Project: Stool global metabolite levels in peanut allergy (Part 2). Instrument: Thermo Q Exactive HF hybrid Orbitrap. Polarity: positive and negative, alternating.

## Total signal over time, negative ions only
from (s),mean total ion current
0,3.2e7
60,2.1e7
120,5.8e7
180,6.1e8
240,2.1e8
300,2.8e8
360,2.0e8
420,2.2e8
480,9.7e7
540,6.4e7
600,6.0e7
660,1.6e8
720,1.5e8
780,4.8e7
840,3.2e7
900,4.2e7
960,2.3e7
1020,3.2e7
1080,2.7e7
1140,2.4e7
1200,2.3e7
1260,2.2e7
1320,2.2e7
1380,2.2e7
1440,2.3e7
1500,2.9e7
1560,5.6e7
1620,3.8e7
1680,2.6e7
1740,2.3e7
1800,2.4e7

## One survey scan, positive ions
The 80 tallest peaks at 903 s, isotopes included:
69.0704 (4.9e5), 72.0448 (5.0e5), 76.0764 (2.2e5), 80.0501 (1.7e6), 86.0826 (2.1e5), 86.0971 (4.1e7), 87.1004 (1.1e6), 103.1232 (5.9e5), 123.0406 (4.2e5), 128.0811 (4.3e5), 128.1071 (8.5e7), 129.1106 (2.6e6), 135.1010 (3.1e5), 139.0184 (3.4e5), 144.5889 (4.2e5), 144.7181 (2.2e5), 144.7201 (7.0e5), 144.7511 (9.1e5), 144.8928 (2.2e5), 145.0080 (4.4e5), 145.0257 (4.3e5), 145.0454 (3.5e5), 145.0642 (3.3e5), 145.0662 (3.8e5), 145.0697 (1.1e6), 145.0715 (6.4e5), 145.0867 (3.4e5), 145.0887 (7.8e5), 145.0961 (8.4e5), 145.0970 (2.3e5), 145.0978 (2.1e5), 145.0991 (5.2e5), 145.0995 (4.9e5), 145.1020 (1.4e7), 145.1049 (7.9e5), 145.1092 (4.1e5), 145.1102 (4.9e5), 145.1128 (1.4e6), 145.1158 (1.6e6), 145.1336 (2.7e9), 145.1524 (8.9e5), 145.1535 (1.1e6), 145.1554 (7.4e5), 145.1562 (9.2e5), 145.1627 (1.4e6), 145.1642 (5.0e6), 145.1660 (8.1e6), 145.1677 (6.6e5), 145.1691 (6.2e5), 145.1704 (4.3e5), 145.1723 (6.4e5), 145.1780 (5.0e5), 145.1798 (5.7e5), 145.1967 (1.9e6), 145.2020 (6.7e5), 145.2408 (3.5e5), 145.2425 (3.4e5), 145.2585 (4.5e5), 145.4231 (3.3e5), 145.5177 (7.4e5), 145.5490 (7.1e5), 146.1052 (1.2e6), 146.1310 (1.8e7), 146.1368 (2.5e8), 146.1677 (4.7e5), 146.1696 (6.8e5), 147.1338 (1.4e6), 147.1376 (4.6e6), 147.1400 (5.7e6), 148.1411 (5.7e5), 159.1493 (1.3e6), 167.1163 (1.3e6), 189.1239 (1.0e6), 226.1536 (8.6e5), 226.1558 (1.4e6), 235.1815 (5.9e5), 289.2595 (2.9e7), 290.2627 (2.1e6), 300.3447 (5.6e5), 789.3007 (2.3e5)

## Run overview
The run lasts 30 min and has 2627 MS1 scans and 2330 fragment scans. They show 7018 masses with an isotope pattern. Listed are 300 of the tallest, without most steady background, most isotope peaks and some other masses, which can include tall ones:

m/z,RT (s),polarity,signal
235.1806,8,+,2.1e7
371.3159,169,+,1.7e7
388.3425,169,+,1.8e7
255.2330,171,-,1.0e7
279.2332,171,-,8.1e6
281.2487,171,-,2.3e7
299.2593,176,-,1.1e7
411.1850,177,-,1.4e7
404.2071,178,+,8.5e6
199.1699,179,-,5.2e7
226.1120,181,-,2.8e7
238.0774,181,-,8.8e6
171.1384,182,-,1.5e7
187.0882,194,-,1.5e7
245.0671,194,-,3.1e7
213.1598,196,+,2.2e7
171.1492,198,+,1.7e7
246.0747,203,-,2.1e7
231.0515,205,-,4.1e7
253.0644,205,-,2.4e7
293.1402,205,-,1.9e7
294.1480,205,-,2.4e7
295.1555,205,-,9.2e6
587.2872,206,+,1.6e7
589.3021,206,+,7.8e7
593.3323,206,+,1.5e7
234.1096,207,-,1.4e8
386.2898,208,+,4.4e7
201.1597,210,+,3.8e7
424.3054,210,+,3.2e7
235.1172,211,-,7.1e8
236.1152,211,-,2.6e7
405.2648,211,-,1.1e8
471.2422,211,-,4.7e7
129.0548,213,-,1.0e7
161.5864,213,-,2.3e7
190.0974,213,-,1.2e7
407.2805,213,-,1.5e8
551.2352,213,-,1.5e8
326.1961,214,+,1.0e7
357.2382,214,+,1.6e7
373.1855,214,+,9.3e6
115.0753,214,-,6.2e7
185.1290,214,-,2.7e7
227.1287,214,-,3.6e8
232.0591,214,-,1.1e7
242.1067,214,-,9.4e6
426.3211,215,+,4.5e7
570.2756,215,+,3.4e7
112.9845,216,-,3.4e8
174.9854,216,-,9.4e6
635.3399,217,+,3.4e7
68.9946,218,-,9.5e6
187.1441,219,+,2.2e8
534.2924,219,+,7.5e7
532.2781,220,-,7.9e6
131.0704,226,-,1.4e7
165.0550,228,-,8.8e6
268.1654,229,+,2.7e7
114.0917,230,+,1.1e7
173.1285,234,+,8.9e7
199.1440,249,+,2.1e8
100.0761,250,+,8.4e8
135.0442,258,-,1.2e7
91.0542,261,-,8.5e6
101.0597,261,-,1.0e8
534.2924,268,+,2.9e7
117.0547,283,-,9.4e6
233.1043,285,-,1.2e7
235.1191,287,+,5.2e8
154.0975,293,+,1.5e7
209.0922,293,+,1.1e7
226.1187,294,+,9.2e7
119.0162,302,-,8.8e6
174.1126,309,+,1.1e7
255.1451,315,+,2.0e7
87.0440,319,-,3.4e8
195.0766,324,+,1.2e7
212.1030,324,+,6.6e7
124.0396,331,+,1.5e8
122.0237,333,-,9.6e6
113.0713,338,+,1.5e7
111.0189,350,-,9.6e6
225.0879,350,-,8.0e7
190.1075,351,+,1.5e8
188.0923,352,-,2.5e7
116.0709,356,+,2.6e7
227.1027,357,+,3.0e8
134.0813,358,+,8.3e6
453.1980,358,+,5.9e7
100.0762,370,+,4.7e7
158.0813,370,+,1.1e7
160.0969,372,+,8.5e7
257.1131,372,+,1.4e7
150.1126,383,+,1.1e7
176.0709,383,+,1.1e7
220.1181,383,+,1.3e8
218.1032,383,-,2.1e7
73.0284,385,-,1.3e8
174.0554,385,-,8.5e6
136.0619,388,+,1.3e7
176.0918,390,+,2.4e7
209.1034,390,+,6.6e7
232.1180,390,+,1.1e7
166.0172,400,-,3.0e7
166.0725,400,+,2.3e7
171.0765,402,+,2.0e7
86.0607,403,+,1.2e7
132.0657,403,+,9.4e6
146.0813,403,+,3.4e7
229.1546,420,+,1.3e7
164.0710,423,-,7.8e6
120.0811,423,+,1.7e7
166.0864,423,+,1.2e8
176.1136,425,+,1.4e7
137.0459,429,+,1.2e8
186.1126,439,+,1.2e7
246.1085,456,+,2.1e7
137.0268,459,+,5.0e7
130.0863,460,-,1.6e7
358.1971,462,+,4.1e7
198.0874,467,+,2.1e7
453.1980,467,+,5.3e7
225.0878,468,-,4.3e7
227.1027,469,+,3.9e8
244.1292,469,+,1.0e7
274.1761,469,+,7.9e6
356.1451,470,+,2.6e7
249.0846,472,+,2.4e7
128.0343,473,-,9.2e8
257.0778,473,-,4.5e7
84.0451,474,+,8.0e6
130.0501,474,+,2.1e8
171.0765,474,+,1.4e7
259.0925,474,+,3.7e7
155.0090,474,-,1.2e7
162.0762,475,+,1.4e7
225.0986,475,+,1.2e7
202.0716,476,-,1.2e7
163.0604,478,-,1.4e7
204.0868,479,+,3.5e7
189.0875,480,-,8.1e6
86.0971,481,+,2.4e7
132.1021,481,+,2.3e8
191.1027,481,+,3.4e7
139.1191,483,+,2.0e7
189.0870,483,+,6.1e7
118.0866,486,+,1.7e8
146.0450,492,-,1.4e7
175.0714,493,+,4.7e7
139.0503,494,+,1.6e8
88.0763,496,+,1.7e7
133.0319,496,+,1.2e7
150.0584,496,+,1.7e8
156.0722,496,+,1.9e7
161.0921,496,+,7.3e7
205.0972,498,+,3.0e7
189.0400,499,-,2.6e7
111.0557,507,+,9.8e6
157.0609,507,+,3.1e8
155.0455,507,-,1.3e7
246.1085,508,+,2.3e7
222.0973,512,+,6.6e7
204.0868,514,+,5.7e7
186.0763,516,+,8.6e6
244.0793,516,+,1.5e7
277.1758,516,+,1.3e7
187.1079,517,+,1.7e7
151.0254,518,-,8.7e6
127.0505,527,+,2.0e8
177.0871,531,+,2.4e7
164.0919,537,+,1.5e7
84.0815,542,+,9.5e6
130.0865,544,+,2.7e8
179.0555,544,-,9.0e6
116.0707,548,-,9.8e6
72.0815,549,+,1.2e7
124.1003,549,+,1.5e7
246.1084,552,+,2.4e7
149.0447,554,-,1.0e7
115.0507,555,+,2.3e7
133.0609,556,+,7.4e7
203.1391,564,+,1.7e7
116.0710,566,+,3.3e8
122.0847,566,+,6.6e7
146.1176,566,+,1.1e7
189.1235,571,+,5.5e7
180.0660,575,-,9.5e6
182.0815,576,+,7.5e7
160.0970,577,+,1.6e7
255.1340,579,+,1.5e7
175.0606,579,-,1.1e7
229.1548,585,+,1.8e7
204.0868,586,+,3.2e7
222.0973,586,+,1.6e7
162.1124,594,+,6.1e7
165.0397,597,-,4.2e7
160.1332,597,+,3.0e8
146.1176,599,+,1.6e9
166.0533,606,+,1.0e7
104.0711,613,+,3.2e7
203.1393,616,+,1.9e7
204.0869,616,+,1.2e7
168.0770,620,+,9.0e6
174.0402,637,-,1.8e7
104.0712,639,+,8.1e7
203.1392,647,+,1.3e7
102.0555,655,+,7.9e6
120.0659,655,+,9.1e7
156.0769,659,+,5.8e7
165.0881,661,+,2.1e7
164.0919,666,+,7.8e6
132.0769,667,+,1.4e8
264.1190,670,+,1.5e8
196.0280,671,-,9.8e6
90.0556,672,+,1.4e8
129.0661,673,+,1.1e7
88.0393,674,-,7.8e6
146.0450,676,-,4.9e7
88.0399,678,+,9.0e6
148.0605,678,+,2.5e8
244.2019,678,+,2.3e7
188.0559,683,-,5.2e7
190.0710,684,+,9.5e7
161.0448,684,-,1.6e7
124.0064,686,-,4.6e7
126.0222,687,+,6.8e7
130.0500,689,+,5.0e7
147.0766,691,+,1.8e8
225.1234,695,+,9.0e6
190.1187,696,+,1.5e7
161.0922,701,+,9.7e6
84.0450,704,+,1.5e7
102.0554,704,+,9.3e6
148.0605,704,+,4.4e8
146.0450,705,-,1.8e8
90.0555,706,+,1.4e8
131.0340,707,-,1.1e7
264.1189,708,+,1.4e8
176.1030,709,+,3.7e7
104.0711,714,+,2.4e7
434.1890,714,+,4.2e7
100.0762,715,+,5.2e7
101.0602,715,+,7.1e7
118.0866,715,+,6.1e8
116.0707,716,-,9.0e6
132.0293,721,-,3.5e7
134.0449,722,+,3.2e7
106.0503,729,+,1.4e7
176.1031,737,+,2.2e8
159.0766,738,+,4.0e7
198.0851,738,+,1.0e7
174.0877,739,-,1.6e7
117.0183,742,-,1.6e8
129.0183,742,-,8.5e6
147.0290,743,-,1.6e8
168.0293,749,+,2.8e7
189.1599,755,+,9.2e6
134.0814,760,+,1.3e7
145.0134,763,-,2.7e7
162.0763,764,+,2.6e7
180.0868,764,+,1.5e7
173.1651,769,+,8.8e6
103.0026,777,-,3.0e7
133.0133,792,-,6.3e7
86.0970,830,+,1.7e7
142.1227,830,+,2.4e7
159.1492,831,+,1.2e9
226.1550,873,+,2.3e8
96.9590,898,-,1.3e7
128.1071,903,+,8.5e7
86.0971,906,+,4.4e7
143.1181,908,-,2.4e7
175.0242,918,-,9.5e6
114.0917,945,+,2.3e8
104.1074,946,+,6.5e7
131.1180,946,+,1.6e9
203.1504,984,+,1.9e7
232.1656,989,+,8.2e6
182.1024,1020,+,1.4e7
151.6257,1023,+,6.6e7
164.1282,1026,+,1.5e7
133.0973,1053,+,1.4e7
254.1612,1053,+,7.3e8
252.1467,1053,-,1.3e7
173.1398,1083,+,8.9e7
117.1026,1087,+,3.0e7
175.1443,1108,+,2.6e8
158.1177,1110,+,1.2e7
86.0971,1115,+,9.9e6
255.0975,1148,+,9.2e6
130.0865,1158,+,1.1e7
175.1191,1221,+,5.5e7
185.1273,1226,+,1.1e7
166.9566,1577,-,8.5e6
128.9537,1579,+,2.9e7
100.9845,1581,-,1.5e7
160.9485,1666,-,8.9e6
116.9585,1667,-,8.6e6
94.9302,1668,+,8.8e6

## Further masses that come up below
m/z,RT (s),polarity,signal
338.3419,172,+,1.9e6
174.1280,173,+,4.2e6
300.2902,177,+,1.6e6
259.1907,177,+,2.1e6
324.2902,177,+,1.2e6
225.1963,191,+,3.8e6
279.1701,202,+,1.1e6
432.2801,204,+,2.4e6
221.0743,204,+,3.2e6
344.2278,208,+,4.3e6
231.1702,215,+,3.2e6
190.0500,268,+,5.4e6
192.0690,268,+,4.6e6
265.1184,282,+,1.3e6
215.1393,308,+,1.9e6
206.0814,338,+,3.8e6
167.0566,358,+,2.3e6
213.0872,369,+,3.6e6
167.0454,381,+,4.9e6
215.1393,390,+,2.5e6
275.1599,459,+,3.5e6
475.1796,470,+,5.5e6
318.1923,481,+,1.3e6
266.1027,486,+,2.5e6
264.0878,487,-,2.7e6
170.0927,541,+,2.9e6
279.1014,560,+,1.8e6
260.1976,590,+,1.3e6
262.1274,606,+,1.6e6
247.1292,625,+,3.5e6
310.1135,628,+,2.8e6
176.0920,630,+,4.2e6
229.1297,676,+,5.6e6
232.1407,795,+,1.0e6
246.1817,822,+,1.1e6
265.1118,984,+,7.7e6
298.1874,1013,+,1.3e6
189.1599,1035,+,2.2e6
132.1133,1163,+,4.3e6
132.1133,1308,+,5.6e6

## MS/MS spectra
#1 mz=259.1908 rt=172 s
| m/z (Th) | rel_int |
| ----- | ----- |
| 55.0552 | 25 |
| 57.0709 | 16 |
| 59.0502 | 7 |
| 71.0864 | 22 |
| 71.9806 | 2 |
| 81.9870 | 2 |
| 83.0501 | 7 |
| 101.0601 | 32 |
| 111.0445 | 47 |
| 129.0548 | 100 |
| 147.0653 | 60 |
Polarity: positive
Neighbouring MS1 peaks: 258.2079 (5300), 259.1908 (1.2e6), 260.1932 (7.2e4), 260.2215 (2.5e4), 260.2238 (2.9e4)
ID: Likely Mono(2-ethylhexyl) adipate, CCCCC(CC)COC(=O)CCCCC(=O)O or a close isomer (C14H26O4, [M+H]+). Class: Fatty Acyls.
Ranked candidates for C14H26O4 [M+H]+: Mono(2-ethylhexyl) adipate, CCCCC(CC)COC(=O)CCCCC(=O)O (0.40); Diisobutyl adipate, CC(C)COC(=O)CCCCC(=O)OCC(C)C (0.04); not listed (0.56)
Peak assignments: 55.0552 C4H7+; 57.0709 C4H9+; 59.0502 C3H7O+; 71.0864 C5H11+; 83.0501 C5H7O+; 101.0601 C5H9O2+; 111.0445 C6H7O2+; 129.0548 C6H9O3+; 147.0653 C6H11O4+

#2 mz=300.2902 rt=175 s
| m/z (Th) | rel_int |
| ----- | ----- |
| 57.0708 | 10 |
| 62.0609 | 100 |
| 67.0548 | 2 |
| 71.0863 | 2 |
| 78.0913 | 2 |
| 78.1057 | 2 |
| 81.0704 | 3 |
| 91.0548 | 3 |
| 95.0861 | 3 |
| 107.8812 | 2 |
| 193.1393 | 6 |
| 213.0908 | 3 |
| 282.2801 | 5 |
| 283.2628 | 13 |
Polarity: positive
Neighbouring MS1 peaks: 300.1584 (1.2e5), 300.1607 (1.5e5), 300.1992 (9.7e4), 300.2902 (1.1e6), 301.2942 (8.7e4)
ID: Palmitoylethanolamide, C18H37NO2, [M+H]+, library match (level 2). SMILES CCCCCCCCCCCCCCCC(=O)NCCO Chain isomers are possible.
Peak assignments: 57.0708 C4H9+; 62.0609 C2H8NO+; 67.0548 C5H7+; 71.0863 C5H11+; 81.0704 C6H9+; 95.0861 C7H11+; 282.2801 C18H36NO+; 283.2628 C18H35O2+

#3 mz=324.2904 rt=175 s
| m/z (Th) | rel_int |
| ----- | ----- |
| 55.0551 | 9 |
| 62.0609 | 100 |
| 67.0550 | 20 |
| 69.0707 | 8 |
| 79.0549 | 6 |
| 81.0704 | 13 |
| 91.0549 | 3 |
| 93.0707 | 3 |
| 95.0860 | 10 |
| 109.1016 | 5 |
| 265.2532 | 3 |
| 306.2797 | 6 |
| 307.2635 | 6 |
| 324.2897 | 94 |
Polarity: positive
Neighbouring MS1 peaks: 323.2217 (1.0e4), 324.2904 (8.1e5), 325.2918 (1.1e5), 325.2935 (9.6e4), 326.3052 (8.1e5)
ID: [M+H]+ of NAE 18:2, C20H37NO2.
Peak assignments: 55.0551 C4H7+; 62.0609 C2H8NO+; 67.0550 C5H7+; 69.0707 C5H9+; 79.0549 C6H7+; 81.0704 C6H9+; 95.0860 C7H11+; 109.1016 C8H13+; 306.2797 C20H36NO+; 307.2635 C20H35O2+; 324.2897 precursor

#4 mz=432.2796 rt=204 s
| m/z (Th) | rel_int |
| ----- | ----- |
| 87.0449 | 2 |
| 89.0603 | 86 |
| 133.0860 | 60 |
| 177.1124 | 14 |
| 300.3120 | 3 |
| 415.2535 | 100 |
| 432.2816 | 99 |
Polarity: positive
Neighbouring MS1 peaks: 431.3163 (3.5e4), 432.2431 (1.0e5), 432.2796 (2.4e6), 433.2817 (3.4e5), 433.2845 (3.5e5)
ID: Likely Nonaethylene glycol, OCCOCCOCCOCCOCCOCCOCCOCCOCCO (C18H38O10, [M+NH4]+). Class: Organooxygen compounds.
Ranked candidates for C18H38O10 [M+NH4]+: Nonaethylene glycol, OCCOCCOCCOCCOCCOCCOCCOCCOCCO (0.86); not listed (0.14)
Peak assignments: 89.0603 C4H9O2+; 133.0860 C6H13O3+; 177.1124 C8H17O4+; 415.2535 C18H39O10+; 432.2816 precursor

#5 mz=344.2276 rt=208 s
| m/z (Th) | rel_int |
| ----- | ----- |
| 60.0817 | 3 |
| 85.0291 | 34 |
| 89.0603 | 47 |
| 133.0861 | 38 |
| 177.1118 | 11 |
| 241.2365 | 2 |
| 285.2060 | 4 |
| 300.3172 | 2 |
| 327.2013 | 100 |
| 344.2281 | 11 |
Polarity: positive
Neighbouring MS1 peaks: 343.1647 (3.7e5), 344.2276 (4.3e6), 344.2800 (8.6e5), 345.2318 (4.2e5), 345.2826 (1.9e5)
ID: heptaethylene glycol, OCCOCCOCCOCCOCCOCCOCCO; C14H30O8, [M+NH4]+. No standard was run. Class: Organooxygen compounds.
Ranked candidates for C14H30O8 [M+NH4]+: heptaethylene glycol, OCCOCCOCCOCCOCCOCCOCCO (0.91); not listed (0.09)
Peak assignments: 85.0291 C4H5O2+; 89.0603 C4H9O2+; 133.0861 C6H13O3+; 177.1118 C8H17O4+; 327.2013 C14H31O8+; 344.2281 precursor

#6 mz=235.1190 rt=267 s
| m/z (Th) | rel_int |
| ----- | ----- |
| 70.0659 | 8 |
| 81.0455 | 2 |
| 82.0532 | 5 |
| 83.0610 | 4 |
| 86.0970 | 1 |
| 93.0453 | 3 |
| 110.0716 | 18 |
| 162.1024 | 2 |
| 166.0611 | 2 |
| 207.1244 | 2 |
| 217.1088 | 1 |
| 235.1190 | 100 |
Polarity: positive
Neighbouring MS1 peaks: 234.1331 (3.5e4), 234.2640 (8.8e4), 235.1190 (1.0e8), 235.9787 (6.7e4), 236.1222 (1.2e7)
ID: Neutral formula C11H14N4O2 ([M+H]+); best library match Cyclo(his-pro), SMILES O=C1NC(Cc2cnc[nH]2)C(=O)N2CCCC12.
Peak assignments: 70.0659 C4H8N+; 81.0455 C4H5N2+; 83.0610 C4H7N2+; 93.0453 C5H5N2+; 110.0716 C5H8N3+; 162.1024 C9H12N3+; 166.0611 C7H8N3O2+; 207.1244 C10H15N4O+; 217.1088 C11H13N4O+; 235.1190 precursor

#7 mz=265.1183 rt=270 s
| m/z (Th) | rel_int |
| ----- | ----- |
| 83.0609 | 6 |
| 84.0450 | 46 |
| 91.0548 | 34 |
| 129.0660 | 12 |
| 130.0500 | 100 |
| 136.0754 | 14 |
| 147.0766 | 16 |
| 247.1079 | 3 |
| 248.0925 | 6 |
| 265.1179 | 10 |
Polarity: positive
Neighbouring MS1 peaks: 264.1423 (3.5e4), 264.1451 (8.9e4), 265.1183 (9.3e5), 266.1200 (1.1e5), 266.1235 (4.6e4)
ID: [M+H]+ of Phenylacetylglutamine (C13H16N2O4); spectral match. c1cccc(CC(=O)NC(CCC(N)=O)C(=O)O)c1 A positional isomer or stereoisomer could give the same spectrum. Belongs to Organic acids and derivatives / Carboxylic acids and derivatives.
Peak assignments: 83.0609 C4H7N2+; 84.0450 C4H6NO+; 91.0548 C7H7+ benzyl/tropylium; 129.0660 C5H9N2O2+; 130.0500 C5H8NO3+; 136.0754 C8H10NO+; 147.0766 C5H11N2O3+; 247.1079 C13H15N2O3+; 248.0925 C13H14NO4+; 265.1179 precursor

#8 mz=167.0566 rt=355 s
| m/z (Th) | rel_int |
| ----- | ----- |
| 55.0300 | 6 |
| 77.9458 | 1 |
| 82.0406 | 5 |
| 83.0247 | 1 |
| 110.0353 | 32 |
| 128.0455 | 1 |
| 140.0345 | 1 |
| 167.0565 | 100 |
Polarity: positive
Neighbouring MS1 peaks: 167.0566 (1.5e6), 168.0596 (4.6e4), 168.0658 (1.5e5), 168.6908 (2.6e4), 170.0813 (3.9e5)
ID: Tentatively 1-Methylxanthine, Cn1c(=O)[nH]c2nc[nH]c2c1=O (C6H6N4O2, [M+H]+). Class: Imidazopyrimidines.
Ranked candidates for C6H6N4O2 [M+H]+: 1-Methylxanthine, Cn1c(=O)[nH]c2nc[nH]c2c1=O (0.67); not listed (0.33)
Peak assignments: 55.0300 C2H3N2+; 82.0406 C3H4N3+; 110.0353 C4H4N3O+; 167.0565 precursor

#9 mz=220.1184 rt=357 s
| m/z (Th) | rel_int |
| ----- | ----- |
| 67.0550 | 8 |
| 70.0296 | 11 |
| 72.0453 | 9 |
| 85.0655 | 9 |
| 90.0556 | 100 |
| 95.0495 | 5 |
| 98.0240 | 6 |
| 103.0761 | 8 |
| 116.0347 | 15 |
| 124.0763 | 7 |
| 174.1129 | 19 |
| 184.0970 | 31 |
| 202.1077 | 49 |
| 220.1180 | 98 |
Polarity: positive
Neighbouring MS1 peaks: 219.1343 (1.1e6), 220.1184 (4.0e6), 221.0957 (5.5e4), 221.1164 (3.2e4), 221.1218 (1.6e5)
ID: [M+H]+ of pantothenic acid (C9H17NO5); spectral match. CC(C)(CO)C(O)C(=O)NCCC(=O)O Regioisomers cannot be ruled out by MS2.
Peak assignments: 67.0550 C5H7+; 70.0296 C3H4NO+; 72.0453 C3H6NO+; 85.0655 C5H9O+; 90.0556 C3H8NO2+; 95.0495 C6H7O+; 98.0240 C4H4NO2+; 103.0761 C5H11O2+; 116.0347 C4H6NO3+; 124.0763 C7H10NO+; 174.1129 C8H16NO3+; 184.0970 C9H14NO3+; 202.1077 C9H16NO4+; 220.1180 precursor

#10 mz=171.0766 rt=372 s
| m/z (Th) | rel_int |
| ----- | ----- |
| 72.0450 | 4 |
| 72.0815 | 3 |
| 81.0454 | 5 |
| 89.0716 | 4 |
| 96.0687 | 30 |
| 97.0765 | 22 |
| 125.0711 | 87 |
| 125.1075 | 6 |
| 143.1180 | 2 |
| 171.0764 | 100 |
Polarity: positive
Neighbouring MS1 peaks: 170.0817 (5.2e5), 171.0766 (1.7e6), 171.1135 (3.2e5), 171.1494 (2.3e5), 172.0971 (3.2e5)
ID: Tentatively 1-methyl-5-imidazolelactic acid, Cn1cncc1CC(O)C(=O)O (C7H10N2O3, [M+H]+).
Ranked candidates for C7H10N2O3 [M+H]+: 1-methyl-5-imidazolelactic acid, Cn1cncc1CC(O)C(=O)O (0.55); 2-hydroxy-3-(1-methylimidazol-4-yl)propanoic acid, Cn1cnc(CC(O)C(=O)O)c1 (0.07); not listed (0.38)
Peak assignments: 72.0450 C3H6NO+; 81.0454 C4H5N2+; 89.0716 C3H9N2O+; 97.0765 C5H9N2+; 125.0711 C6H9N2O+; 171.0764 precursor

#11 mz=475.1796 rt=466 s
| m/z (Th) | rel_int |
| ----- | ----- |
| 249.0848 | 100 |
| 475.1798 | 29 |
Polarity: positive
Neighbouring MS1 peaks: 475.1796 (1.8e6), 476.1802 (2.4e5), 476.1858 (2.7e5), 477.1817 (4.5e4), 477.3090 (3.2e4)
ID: [2M+Na]+ of C10H14N2O4; a weak lead is PyroGlu-Pro, O=C1CCC(C(=O)N2CCCC2C(=O)O)N1 or something close to it. Class: Carboxylic acids and derivatives. This ion alone may not settle the call.
Peak assignments: 249.0848 C10H14N2NaO4+; 475.1798 precursor

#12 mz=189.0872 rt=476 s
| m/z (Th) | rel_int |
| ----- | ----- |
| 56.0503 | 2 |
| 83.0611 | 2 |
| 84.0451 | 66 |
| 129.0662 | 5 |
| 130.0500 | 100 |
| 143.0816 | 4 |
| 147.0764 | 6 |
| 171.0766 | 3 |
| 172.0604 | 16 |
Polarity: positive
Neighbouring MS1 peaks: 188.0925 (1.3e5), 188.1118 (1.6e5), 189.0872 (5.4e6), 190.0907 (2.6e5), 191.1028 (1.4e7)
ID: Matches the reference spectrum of Aceglutamide. Formula C7H12N2O4, ion [M+H]+, structure CC(=O)NC(CCC(N)=O)C(=O)O. Belongs to Organic acids and derivatives / Carboxylic acids and derivatives.
Peak assignments: 83.0611 C4H7N2+; 84.0451 C4H6NO+; 129.0662 C5H9N2O2+; 130.0500 C5H8NO3+; 143.0816 C6H11N2O2+; 147.0764 C5H11N2O3+; 171.0766 C7H11N2O3+; 172.0604 C7H10NO4+

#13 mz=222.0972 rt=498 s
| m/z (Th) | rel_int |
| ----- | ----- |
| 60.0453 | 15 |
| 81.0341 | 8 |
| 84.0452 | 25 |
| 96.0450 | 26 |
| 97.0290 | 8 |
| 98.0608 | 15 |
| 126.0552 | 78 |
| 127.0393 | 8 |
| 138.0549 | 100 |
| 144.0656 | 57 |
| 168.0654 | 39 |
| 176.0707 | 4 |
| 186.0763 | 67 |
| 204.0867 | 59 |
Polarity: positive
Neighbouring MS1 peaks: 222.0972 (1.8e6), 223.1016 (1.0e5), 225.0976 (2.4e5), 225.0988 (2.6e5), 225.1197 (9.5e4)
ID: Level 2: N-acetylglucosamine | C8H15NO6 | [M+H]+ | CC(=O)NC1C(O)OC(CO)C(O)C1O The spectrum does not separate it from N-Acetyl-D-Mannosamine (CC(=O)NC(C=O)C(O)C(O)C(O)CO). Compound class: Organooxygen compounds.
Peak assignments: 60.0453 C2H6NO+; 81.0341 C5H5O+; 84.0452 C4H6NO+; 96.0450 C5H6NO+; 97.0290 C5H5O2+; 98.0608 C5H8NO+; 126.0552 C6H8NO2+; 127.0393 C6H7O3+; 138.0549 C7H8NO2+; 144.0656 C6H10NO3+; 168.0654 C8H10NO3+; 186.0763 C8H12NO4+; 204.0867 C8H14NO5+

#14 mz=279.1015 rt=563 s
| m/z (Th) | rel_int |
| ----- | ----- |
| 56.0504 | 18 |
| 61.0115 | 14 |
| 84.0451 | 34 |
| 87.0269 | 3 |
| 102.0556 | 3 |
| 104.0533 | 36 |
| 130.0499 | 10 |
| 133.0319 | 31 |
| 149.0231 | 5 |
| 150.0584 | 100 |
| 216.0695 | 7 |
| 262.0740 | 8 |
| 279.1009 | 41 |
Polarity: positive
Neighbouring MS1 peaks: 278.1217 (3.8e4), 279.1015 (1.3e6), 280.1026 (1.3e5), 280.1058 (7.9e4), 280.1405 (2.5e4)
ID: [M+H]+, C10H18N2O5S, CSCCC(N=C(O)CCC(N)C(=O)O)C(=O)O, gamma-Glutamylmethionine [level 2].
Peak assignments: 56.0504 C3H6N+; 61.0115 C2H5S+; 84.0451 C4H6NO+; 87.0269 C4H7S+; 102.0556 C4H8NO2+; 104.0533 C4H10NS+; 130.0499 C5H8NO3+; 133.0319 C5H9O2S+; 150.0584 C5H12NO2S+; 216.0695 C9H14NO3S+; 262.0740 C10H16NO5S+; 279.1009 precursor

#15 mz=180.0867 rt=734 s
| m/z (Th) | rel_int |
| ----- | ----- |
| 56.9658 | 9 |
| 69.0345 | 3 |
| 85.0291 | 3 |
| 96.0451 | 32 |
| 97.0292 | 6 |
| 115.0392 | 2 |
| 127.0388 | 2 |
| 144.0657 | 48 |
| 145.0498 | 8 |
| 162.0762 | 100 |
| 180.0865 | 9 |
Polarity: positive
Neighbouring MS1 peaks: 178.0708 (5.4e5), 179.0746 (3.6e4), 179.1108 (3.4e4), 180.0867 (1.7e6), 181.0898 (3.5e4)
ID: Likely Glucosamine, NC1C(O)OC(CO)C(O)C1O or a close isomer (C6H13NO5, [M+H]+). Class: Organooxygen compounds.
Ranked candidates for C6H13NO5 [M+H]+: Glucosamine, NC1C(O)OC(CO)C(O)C1O (0.46); 3-amino-3-deoxy-glucopyranose, NC1C(O)C(O)OC(CO)C1O (0.17); 2-amino-3,4,5,6-tetrahydroxyhexanal, NC(C=O)C(O)C(O)C(O)CO (0.07); 1-amino-3,4,5,6-tetrahydroxyhexan-2-one, NCC(=O)C(O)C(O)C(O)CO (0.06); not listed (0.24)
Peak assignments: 96.0451 C5H6NO+; 97.0292 C5H5O2+; 144.0657 C6H10NO3+; 145.0498 C6H9O4+; 162.0762 C6H12NO4+; 180.0865 precursor

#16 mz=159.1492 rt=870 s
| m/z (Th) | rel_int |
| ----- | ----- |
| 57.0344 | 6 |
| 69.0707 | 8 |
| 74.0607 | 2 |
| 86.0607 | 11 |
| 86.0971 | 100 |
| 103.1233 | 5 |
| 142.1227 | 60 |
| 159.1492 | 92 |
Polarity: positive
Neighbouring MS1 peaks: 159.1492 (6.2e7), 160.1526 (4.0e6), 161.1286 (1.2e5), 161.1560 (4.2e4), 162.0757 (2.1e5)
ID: Putatively C3:0 Cadaverine (C8H18N2O, [M+H]+): CCC(=O)NCCCCCN.
Peak assignments: 57.0344 C3H5O+; 69.0707 C5H9+; 74.0607 C3H8NO+; 86.0607 C4H8NO+; 86.0971 C5H12N+; 103.1233 C5H15N2+; 142.1227 C8H16NO+; 159.1492 precursor

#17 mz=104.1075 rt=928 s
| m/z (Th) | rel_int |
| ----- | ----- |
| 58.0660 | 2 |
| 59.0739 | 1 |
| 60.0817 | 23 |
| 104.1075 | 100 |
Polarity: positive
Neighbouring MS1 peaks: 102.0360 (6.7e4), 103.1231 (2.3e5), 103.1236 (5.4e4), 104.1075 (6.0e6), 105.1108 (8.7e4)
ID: Choline, C[N+](C)(C)CCO; C5H14NO, [M]+. No standard was run.
Ranked candidates for C5H14NO [M]+: Choline, C[N+](C)(C)CCO (0.93); not listed (0.07)
Peak assignments: 58.0660 C3H8N+ dimethyliminium; 60.0817 C3H10N+ protonated trimethylamine; 104.1075 precursor

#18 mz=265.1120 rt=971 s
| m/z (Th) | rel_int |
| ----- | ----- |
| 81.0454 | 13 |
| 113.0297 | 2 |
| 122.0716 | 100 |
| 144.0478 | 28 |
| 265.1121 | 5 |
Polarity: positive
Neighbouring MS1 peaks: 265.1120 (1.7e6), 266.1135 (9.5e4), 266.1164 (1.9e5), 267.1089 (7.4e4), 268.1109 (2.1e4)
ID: C12H17N4OS, seen as [M]+. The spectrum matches Thiamine, Cc1ncc(C[n+]2csc(CCO)c2C)c(=N)[nH]1 (MSI level 2). Stereochemistry is not determined.
Peak assignments: 81.0454 C4H5N2+; 122.0716 C6H8N3+; 144.0478 C6H10NOS+; 265.1121 precursor

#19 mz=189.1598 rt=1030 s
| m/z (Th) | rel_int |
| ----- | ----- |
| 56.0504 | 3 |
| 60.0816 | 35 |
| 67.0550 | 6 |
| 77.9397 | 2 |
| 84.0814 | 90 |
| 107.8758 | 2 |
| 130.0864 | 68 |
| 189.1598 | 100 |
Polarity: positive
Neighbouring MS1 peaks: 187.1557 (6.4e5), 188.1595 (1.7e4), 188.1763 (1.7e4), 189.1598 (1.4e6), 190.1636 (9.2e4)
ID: C9H20N2O2, seen as [M+H]+. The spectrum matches Nepsilon,nepsilon,nepsilon-trimethyllysine, C[N+](C)(C)CCCCC(N)C(=O)[O-] (MSI level 2). Stereochemistry is not determined.
Peak assignments: 56.0504 C3H6N+; 60.0816 C3H10N+ protonated trimethylamine; 67.0550 C5H7+; 84.0814 C5H10N+; 130.0864 C6H12NO2+; 189.1598 precursor

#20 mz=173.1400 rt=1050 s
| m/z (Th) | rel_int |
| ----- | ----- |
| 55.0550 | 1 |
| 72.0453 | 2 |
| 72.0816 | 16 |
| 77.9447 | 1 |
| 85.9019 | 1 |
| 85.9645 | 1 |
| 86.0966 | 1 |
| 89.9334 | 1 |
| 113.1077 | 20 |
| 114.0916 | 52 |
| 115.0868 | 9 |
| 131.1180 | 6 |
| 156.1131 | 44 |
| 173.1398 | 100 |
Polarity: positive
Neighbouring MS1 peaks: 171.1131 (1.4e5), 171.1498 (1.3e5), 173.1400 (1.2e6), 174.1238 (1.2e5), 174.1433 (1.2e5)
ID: [M+H]+, C7H16N4O, CC(=O)NCCCCN=C(N)N, Acetylagmatine [level 2].
Peak assignments: 113.1077 C6H13N2+; 114.0916 C6H12NO+; 115.0868 C5H11N2O+; 131.1180 C6H15N2O+; 156.1131 C7H14N3O+; 173.1398 precursor

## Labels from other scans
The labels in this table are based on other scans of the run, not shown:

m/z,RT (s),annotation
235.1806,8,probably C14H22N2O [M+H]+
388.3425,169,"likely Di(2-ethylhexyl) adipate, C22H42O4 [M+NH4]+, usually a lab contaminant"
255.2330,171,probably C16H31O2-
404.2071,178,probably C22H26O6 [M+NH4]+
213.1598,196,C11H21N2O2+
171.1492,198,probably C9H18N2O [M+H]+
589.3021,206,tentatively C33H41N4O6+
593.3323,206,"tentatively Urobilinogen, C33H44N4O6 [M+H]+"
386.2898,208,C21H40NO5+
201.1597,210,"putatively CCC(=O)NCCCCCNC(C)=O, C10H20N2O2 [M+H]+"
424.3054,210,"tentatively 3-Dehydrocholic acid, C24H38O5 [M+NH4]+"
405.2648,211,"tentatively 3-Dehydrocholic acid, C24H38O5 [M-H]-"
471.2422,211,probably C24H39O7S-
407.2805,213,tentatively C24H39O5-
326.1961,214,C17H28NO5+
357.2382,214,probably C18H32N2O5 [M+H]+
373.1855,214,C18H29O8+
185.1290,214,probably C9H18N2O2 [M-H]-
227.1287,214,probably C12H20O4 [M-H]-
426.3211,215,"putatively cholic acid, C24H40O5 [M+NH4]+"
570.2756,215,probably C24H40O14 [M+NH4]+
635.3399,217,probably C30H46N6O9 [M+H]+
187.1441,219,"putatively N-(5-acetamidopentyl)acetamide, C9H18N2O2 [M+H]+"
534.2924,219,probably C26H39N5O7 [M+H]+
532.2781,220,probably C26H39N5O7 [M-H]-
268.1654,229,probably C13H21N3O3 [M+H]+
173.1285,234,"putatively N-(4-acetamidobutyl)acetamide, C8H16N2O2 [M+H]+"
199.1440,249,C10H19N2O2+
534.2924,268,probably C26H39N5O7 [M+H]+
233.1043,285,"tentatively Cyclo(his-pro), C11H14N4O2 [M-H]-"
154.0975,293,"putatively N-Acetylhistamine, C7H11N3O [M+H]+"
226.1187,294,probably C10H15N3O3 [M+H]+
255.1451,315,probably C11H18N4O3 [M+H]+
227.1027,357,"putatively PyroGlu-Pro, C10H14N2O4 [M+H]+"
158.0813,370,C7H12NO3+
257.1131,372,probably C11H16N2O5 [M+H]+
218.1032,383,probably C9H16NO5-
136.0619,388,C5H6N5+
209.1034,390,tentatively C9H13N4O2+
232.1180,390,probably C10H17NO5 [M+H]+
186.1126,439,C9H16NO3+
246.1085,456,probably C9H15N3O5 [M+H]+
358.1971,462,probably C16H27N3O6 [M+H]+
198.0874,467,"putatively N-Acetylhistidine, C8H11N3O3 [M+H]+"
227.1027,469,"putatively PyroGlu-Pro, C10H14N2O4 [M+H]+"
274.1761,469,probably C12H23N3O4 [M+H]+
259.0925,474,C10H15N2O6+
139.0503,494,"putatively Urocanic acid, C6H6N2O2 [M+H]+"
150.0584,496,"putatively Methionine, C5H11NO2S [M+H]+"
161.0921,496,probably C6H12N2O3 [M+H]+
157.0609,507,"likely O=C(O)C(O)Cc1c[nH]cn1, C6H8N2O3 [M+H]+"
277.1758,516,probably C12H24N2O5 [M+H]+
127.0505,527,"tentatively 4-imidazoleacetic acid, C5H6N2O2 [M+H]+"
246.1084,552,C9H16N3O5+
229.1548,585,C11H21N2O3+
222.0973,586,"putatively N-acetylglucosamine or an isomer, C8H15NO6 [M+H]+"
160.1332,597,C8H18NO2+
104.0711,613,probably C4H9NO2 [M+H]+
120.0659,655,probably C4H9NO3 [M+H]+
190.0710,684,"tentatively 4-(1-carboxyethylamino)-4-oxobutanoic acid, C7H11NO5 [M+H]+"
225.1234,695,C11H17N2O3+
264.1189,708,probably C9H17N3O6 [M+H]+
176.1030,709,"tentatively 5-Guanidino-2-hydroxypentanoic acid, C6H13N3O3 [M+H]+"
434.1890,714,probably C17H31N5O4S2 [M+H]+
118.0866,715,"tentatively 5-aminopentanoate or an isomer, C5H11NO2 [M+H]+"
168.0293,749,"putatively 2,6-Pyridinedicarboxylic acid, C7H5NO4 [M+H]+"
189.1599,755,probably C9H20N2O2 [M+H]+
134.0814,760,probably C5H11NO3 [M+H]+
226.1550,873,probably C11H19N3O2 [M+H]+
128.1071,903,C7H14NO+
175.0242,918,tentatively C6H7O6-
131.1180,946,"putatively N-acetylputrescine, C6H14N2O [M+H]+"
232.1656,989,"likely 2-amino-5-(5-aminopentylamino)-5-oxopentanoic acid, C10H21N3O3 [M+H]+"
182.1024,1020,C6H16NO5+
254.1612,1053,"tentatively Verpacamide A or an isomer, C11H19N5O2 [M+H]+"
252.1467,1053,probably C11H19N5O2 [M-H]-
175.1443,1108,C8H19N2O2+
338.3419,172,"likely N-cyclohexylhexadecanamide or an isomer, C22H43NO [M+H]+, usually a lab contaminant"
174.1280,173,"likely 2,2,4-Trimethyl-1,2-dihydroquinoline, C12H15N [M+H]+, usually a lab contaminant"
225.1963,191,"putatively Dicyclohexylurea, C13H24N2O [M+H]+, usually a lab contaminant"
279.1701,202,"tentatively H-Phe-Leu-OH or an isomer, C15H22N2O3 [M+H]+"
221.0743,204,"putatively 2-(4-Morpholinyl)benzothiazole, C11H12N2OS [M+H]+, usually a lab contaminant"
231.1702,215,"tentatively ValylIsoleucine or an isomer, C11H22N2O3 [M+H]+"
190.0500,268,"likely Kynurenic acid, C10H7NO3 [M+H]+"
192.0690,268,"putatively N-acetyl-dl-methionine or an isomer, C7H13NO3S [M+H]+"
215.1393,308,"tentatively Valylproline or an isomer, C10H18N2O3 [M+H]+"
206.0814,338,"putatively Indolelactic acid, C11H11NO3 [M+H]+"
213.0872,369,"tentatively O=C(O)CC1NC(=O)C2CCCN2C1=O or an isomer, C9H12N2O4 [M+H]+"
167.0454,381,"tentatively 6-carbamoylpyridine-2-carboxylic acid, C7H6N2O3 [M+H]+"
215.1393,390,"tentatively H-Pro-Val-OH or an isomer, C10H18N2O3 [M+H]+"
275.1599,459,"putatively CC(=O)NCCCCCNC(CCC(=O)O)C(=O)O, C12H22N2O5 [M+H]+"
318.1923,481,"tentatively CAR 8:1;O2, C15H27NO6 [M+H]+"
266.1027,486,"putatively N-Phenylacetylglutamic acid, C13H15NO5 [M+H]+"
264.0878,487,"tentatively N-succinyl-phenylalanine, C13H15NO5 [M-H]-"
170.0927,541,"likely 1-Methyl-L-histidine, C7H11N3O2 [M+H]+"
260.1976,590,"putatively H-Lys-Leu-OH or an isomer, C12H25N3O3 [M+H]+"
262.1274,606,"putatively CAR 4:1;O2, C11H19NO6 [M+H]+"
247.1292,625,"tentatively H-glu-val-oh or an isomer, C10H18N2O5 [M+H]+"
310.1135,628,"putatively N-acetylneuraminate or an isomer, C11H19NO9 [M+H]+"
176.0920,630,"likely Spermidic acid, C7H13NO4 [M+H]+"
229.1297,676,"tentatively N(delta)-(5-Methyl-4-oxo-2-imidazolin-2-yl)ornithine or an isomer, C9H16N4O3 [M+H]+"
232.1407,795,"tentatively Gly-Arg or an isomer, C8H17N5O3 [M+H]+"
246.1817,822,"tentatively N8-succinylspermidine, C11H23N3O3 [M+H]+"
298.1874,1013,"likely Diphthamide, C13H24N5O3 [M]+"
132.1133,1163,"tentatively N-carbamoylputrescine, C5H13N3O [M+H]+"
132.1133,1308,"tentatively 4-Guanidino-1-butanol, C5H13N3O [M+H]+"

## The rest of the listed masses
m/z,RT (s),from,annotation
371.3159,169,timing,"probably [M+H]+ of the molecule that gives 388.3425 (likely Di(2-ethylhexyl) adipate), usually a lab contaminant"
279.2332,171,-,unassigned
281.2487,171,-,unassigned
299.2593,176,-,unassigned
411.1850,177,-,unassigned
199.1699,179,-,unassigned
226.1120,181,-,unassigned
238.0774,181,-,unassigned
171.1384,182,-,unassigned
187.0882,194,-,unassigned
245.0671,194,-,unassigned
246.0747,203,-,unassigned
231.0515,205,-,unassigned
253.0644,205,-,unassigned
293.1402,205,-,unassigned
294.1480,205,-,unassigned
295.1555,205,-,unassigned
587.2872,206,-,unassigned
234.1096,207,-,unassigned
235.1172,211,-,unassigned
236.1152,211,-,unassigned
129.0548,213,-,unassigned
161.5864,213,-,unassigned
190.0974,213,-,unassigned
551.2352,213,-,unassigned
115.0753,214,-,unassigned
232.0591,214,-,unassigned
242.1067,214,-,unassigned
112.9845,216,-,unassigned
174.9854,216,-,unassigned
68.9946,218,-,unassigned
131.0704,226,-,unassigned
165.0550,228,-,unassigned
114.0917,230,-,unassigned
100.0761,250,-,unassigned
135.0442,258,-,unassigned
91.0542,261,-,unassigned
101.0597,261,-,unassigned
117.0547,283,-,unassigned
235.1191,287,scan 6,"putatively Cyclo(his-pro), C11H14N4O2 [M+H]+"
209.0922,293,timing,probably [M+H-NH3]+ of the molecule that gives 226.1187 (C10H15N3O3)
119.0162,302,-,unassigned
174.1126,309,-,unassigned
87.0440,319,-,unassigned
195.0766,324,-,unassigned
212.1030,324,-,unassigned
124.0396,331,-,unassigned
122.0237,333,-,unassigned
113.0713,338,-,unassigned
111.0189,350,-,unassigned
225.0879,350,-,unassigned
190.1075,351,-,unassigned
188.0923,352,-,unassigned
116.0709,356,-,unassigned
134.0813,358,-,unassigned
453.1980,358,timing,probably [2M+H]+ of the molecule that gives 227.1027 (putatively PyroGlu-Pro)
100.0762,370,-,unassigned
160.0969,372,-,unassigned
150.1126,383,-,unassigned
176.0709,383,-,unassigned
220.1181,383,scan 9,"putatively pantothenic acid, C9H17NO5 [M+H]+"
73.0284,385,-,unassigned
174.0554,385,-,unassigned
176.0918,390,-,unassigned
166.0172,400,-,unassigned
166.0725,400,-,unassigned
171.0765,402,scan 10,"tentatively 1-methyl-5-imidazolelactic acid, C7H10N2O3 [M+H]+"
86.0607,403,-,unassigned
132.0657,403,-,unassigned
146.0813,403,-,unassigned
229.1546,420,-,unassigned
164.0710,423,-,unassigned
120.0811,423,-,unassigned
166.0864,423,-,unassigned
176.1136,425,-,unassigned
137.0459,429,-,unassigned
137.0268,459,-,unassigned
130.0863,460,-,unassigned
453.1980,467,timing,probably [2M+H]+ of the molecule that gives 227.1027 (putatively PyroGlu-Pro)
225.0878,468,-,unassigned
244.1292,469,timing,probably [M+NH4]+ of the molecule that gives 227.1027 (putatively PyroGlu-Pro)
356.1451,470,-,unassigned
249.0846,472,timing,probably [M+Na]+ of the molecule that gives 227.1027 (putatively PyroGlu-Pro)
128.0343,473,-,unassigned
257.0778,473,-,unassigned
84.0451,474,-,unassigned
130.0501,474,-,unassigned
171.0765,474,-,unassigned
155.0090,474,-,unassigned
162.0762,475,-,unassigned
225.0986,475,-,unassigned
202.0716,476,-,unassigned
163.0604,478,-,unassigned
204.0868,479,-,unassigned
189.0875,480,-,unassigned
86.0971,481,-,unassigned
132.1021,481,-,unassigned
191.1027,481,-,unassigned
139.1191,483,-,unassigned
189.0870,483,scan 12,"putatively Aceglutamide, C7H12N2O4 [M+H]+"
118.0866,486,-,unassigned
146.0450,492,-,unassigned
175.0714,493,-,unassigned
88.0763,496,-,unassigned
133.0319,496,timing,probably [M+H-NH3]+ of the molecule that gives 150.0584 (putatively Methionine)
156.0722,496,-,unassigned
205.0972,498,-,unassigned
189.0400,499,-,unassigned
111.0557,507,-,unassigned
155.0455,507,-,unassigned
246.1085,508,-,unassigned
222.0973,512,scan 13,"putatively N-acetylglucosamine or an isomer, C8H15NO6 [M+H]+"
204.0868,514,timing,probably [M+H-H2O]+ of the molecule that gives 222.0973 (putatively N-acetylglucosamine or an isomer)
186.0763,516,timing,probably [M+H-2H2O]+ of the molecule that gives 222.0973 (putatively N-acetylglucosamine or an isomer)
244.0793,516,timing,probably [M+Na]+ of the molecule that gives 222.0973 (putatively N-acetylglucosamine or an isomer)
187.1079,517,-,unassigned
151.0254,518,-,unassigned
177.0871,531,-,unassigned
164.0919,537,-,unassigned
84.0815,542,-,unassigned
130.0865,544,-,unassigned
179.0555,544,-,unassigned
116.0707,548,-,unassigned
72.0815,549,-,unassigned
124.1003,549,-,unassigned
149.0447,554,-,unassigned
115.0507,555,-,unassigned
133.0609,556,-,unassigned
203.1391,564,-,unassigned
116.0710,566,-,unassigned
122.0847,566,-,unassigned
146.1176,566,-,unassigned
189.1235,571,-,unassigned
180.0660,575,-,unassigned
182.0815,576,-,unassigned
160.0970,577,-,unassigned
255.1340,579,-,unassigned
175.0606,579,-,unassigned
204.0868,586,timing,probably [M+H-H2O]+ of the molecule that gives 222.0973 (putatively N-acetylglucosamine or an isomer)
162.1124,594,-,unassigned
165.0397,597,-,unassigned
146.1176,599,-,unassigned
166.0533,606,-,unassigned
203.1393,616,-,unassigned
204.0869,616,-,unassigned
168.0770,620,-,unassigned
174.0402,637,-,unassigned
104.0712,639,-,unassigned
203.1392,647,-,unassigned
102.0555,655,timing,probably [M+H-H2O]+ of the molecule that gives 120.0659 (C4H9NO3)
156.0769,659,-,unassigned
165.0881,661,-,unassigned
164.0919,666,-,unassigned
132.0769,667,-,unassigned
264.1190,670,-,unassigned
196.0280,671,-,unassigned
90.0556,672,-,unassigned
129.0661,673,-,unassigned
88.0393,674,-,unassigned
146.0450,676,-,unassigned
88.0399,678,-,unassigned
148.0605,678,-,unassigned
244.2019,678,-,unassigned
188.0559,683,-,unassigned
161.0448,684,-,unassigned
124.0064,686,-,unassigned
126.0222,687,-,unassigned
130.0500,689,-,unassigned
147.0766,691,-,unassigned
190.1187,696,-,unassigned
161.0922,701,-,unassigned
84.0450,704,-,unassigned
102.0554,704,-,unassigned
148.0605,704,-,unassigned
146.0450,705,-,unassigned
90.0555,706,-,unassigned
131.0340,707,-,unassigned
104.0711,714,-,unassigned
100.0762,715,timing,probably [M+H-H2O]+ of the molecule that gives 118.0866 (tentatively 5-aminopentanoate or an isomer)
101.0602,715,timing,probably [M+H-NH3]+ of the molecule that gives 118.0866 (tentatively 5-aminopentanoate or an isomer)
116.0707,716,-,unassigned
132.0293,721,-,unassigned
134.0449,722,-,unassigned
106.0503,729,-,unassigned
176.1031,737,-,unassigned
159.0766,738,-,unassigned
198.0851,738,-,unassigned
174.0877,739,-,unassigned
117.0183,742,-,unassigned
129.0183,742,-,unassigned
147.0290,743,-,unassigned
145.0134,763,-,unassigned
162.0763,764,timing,probably [M+H-H2O]+ of the molecule that gives 180.0868 (likely Glucosamine or an isomer)
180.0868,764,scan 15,"likely Glucosamine or an isomer, C6H13NO5 [M+H]+"
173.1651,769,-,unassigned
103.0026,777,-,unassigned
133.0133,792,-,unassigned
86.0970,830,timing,probably an in-source fragment of the molecule that gives 159.1492 (putatively C3:0 Cadaverine)
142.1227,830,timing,probably [M+H-NH3]+ of the molecule that gives 159.1492 (putatively C3:0 Cadaverine)
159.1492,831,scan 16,"putatively C3:0 Cadaverine, C8H18N2O [M+H]+"
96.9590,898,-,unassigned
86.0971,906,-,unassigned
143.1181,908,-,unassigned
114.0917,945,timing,probably [M+H-NH3]+ of the molecule that gives 131.1180 (putatively N-acetylputrescine)
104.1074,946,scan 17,"Choline, C5H14NO [M]+"
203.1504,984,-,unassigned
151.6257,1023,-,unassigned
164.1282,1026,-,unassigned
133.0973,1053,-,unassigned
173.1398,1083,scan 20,"putatively Acetylagmatine, C7H16N4O [M+H]+"
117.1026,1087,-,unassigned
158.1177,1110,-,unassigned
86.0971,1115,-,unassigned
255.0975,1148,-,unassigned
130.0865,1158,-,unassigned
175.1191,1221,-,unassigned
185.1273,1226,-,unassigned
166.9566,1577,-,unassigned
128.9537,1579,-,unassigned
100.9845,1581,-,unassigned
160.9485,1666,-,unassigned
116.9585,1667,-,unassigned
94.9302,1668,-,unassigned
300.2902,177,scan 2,"putatively Palmitoylethanolamide or an isomer, C18H37NO2 [M+H]+"
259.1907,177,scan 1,"likely Mono(2-ethylhexyl) adipate or an isomer, C14H26O4 [M+H]+, usually a lab contaminant"
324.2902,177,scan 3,"NAE 18:2, C20H37NO2 [M+H]+"
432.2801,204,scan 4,"likely Nonaethylene glycol, C18H38O10 [M+NH4]+, usually a lab contaminant"
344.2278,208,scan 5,"heptaethylene glycol, C14H30O8 [M+NH4]+, usually a lab contaminant"
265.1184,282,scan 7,"putatively Phenylacetylglutamine, C13H16N2O4 [M+H]+"
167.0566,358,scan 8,"tentatively 1-Methylxanthine, C6H6N4O2 [M+H]+"
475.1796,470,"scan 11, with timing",probably [2M+Na]+ of the molecule that gives 227.1027 (putatively PyroGlu-Pro)
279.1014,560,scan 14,"putatively gamma-Glutamylmethionine, C10H18N2O5S [M+H]+"
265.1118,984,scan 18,"putatively Thiamine, C12H17N4OS [M]+"
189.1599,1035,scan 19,"putatively Nepsilon,nepsilon,nepsilon-trimethyllysine, C9H20N2O2 [M+H]+"

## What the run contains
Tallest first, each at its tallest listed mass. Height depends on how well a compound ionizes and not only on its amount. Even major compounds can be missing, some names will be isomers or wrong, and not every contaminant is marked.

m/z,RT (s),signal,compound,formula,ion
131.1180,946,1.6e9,putatively N-acetylputrescine,C6H14N2O,[M+H]+
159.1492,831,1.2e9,putatively C3:0 Cadaverine,C8H18N2O,[M+H]+
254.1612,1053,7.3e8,tentatively Verpacamide A or an isomer,C11H19N5O2,[M+H]+
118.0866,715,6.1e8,tentatively 5-aminopentanoate or an isomer,C5H11NO2,[M+H]+
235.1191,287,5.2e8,putatively Cyclo(his-pro),C11H14N4O2,[M+H]+
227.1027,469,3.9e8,putatively PyroGlu-Pro,C10H14N2O4,[M+H]+
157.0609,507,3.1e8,likely O=C(O)C(O)Cc1c[nH]cn1,C6H8N2O3,[M+H]+
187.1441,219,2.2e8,putatively N-(5-acetamidopentyl)acetamide,C9H18N2O2,[M+H]+
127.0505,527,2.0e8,tentatively 4-imidazoleacetic acid,C5H6N2O2,[M+H]+
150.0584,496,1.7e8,putatively Methionine,C5H11NO2S,[M+H]+
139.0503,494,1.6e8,putatively Urocanic acid,C6H6N2O2,[M+H]+
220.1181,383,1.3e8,putatively pantothenic acid,C9H17NO5,[M+H]+
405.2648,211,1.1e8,tentatively 3-Dehydrocholic acid,C24H38O5,[M-H]-
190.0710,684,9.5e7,tentatively 4-(1-carboxyethylamino)-4-oxobutanoic acid,C7H11NO5,[M+H]+
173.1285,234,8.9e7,putatively N-(4-acetamidobutyl)acetamide,C8H16N2O2,[M+H]+
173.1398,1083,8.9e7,putatively Acetylagmatine,C7H16N4O,[M+H]+
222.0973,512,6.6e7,putatively N-acetylglucosamine or an isomer,C8H15NO6,[M+H]+
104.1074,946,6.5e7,Choline,C5H14NO,[M]+
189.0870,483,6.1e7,putatively Aceglutamide,C7H12N2O4,[M+H]+
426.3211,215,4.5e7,putatively cholic acid,C24H40O5,[M+NH4]+
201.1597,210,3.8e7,putatively CCC(=O)NCCCCCNC(C)=O,C10H20N2O2,[M+H]+
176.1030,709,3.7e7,tentatively 5-Guanidino-2-hydroxypentanoic acid,C6H13N3O3,[M+H]+
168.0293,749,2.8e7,"putatively 2,6-Pyridinedicarboxylic acid",C7H5NO4,[M+H]+
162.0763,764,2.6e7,likely Glucosamine or an isomer,C6H13NO5,probably [M+H-H2O]+
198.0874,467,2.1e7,putatively N-Acetylhistidine,C8H11N3O3,[M+H]+
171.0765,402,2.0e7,tentatively 1-methyl-5-imidazolelactic acid,C7H10N2O3,[M+H]+
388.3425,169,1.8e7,"likely Di(2-ethylhexyl) adipate, usually a lab contaminant",C22H42O4,[M+NH4]+
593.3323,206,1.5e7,tentatively Urobilinogen,C33H44N4O6,[M+H]+
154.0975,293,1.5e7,putatively N-Acetylhistamine,C7H11N3O,[M+H]+
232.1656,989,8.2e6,likely 2-amino-5-(5-aminopentylamino)-5-oxopentanoic acid,C10H21N3O3,[M+H]+
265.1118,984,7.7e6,putatively Thiamine,C12H17N4OS,[M]+
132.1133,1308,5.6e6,tentatively 4-Guanidino-1-butanol,C5H13N3O,[M+H]+
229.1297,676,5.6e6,tentatively N(delta)-(5-Methyl-4-oxo-2-imidazolin-2-yl)ornithine or an isomer,C9H16N4O3,[M+H]+
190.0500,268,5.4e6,likely Kynurenic acid,C10H7NO3,[M+H]+
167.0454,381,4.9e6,tentatively 6-carbamoylpyridine-2-carboxylic acid,C7H6N2O3,[M+H]+
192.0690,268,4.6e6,putatively N-acetyl-dl-methionine or an isomer,C7H13NO3S,[M+H]+
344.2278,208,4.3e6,"heptaethylene glycol, usually a lab contaminant",C14H30O8,[M+NH4]+
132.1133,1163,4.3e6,tentatively N-carbamoylputrescine,C5H13N3O,[M+H]+
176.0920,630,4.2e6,likely Spermidic acid,C7H13NO4,[M+H]+
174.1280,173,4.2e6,"likely 2,2,4-Trimethyl-1,2-dihydroquinoline, usually a lab contaminant",C12H15N,[M+H]+
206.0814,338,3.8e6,putatively Indolelactic acid,C11H11NO3,[M+H]+
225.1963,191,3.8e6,"putatively Dicyclohexylurea, usually a lab contaminant",C13H24N2O,[M+H]+
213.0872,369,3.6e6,tentatively O=C(O)CC1NC(=O)C2CCCN2C1=O or an isomer,C9H12N2O4,[M+H]+
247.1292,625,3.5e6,tentatively H-glu-val-oh or an isomer,C10H18N2O5,[M+H]+
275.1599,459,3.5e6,putatively CC(=O)NCCCCCNC(CCC(=O)O)C(=O)O,C12H22N2O5,[M+H]+
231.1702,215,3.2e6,tentatively ValylIsoleucine or an isomer,C11H22N2O3,[M+H]+
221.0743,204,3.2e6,"putatively 2-(4-Morpholinyl)benzothiazole, usually a lab contaminant",C11H12N2OS,[M+H]+
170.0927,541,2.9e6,likely 1-Methyl-L-histidine,C7H11N3O2,[M+H]+
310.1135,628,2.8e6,putatively N-acetylneuraminate or an isomer,C11H19NO9,[M+H]+
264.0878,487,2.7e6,tentatively N-succinyl-phenylalanine,C13H15NO5,[M-H]-
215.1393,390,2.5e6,tentatively H-Pro-Val-OH or an isomer,C10H18N2O3,[M+H]+
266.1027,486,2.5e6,putatively N-Phenylacetylglutamic acid,C13H15NO5,[M+H]+
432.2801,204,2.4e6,"likely Nonaethylene glycol, usually a lab contaminant",C18H38O10,[M+NH4]+
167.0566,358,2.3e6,tentatively 1-Methylxanthine,C6H6N4O2,[M+H]+
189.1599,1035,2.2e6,"putatively Nepsilon,nepsilon,nepsilon-trimethyllysine",C9H20N2O2,[M+H]+
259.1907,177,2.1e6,"likely Mono(2-ethylhexyl) adipate or an isomer, usually a lab contaminant",C14H26O4,[M+H]+
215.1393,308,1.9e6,tentatively Valylproline or an isomer,C10H18N2O3,[M+H]+
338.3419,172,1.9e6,"likely N-cyclohexylhexadecanamide or an isomer, usually a lab contaminant",C22H43NO,[M+H]+
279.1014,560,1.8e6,putatively gamma-Glutamylmethionine,C10H18N2O5S,[M+H]+
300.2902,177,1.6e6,putatively Palmitoylethanolamide or an isomer,C18H37NO2,[M+H]+
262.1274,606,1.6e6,putatively CAR 4:1;O2,C11H19NO6,[M+H]+
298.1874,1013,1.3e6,likely Diphthamide,C13H24N5O3,[M]+
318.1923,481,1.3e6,tentatively CAR 8:1;O2,C15H27NO6,[M+H]+
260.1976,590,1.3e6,putatively H-Lys-Leu-OH or an isomer,C12H25N3O3,[M+H]+
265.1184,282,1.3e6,putatively Phenylacetylglutamine,C13H16N2O4,[M+H]+
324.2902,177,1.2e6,NAE 18:2,C20H37NO2,[M+H]+
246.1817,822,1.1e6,tentatively N8-succinylspermidine,C11H23N3O3,[M+H]+
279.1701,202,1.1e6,tentatively H-Phe-Leu-OH or an isomer,C15H22N2O3,[M+H]+
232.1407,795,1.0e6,tentatively Gly-Arg or an isomer,C8H17N5O3,[M+H]+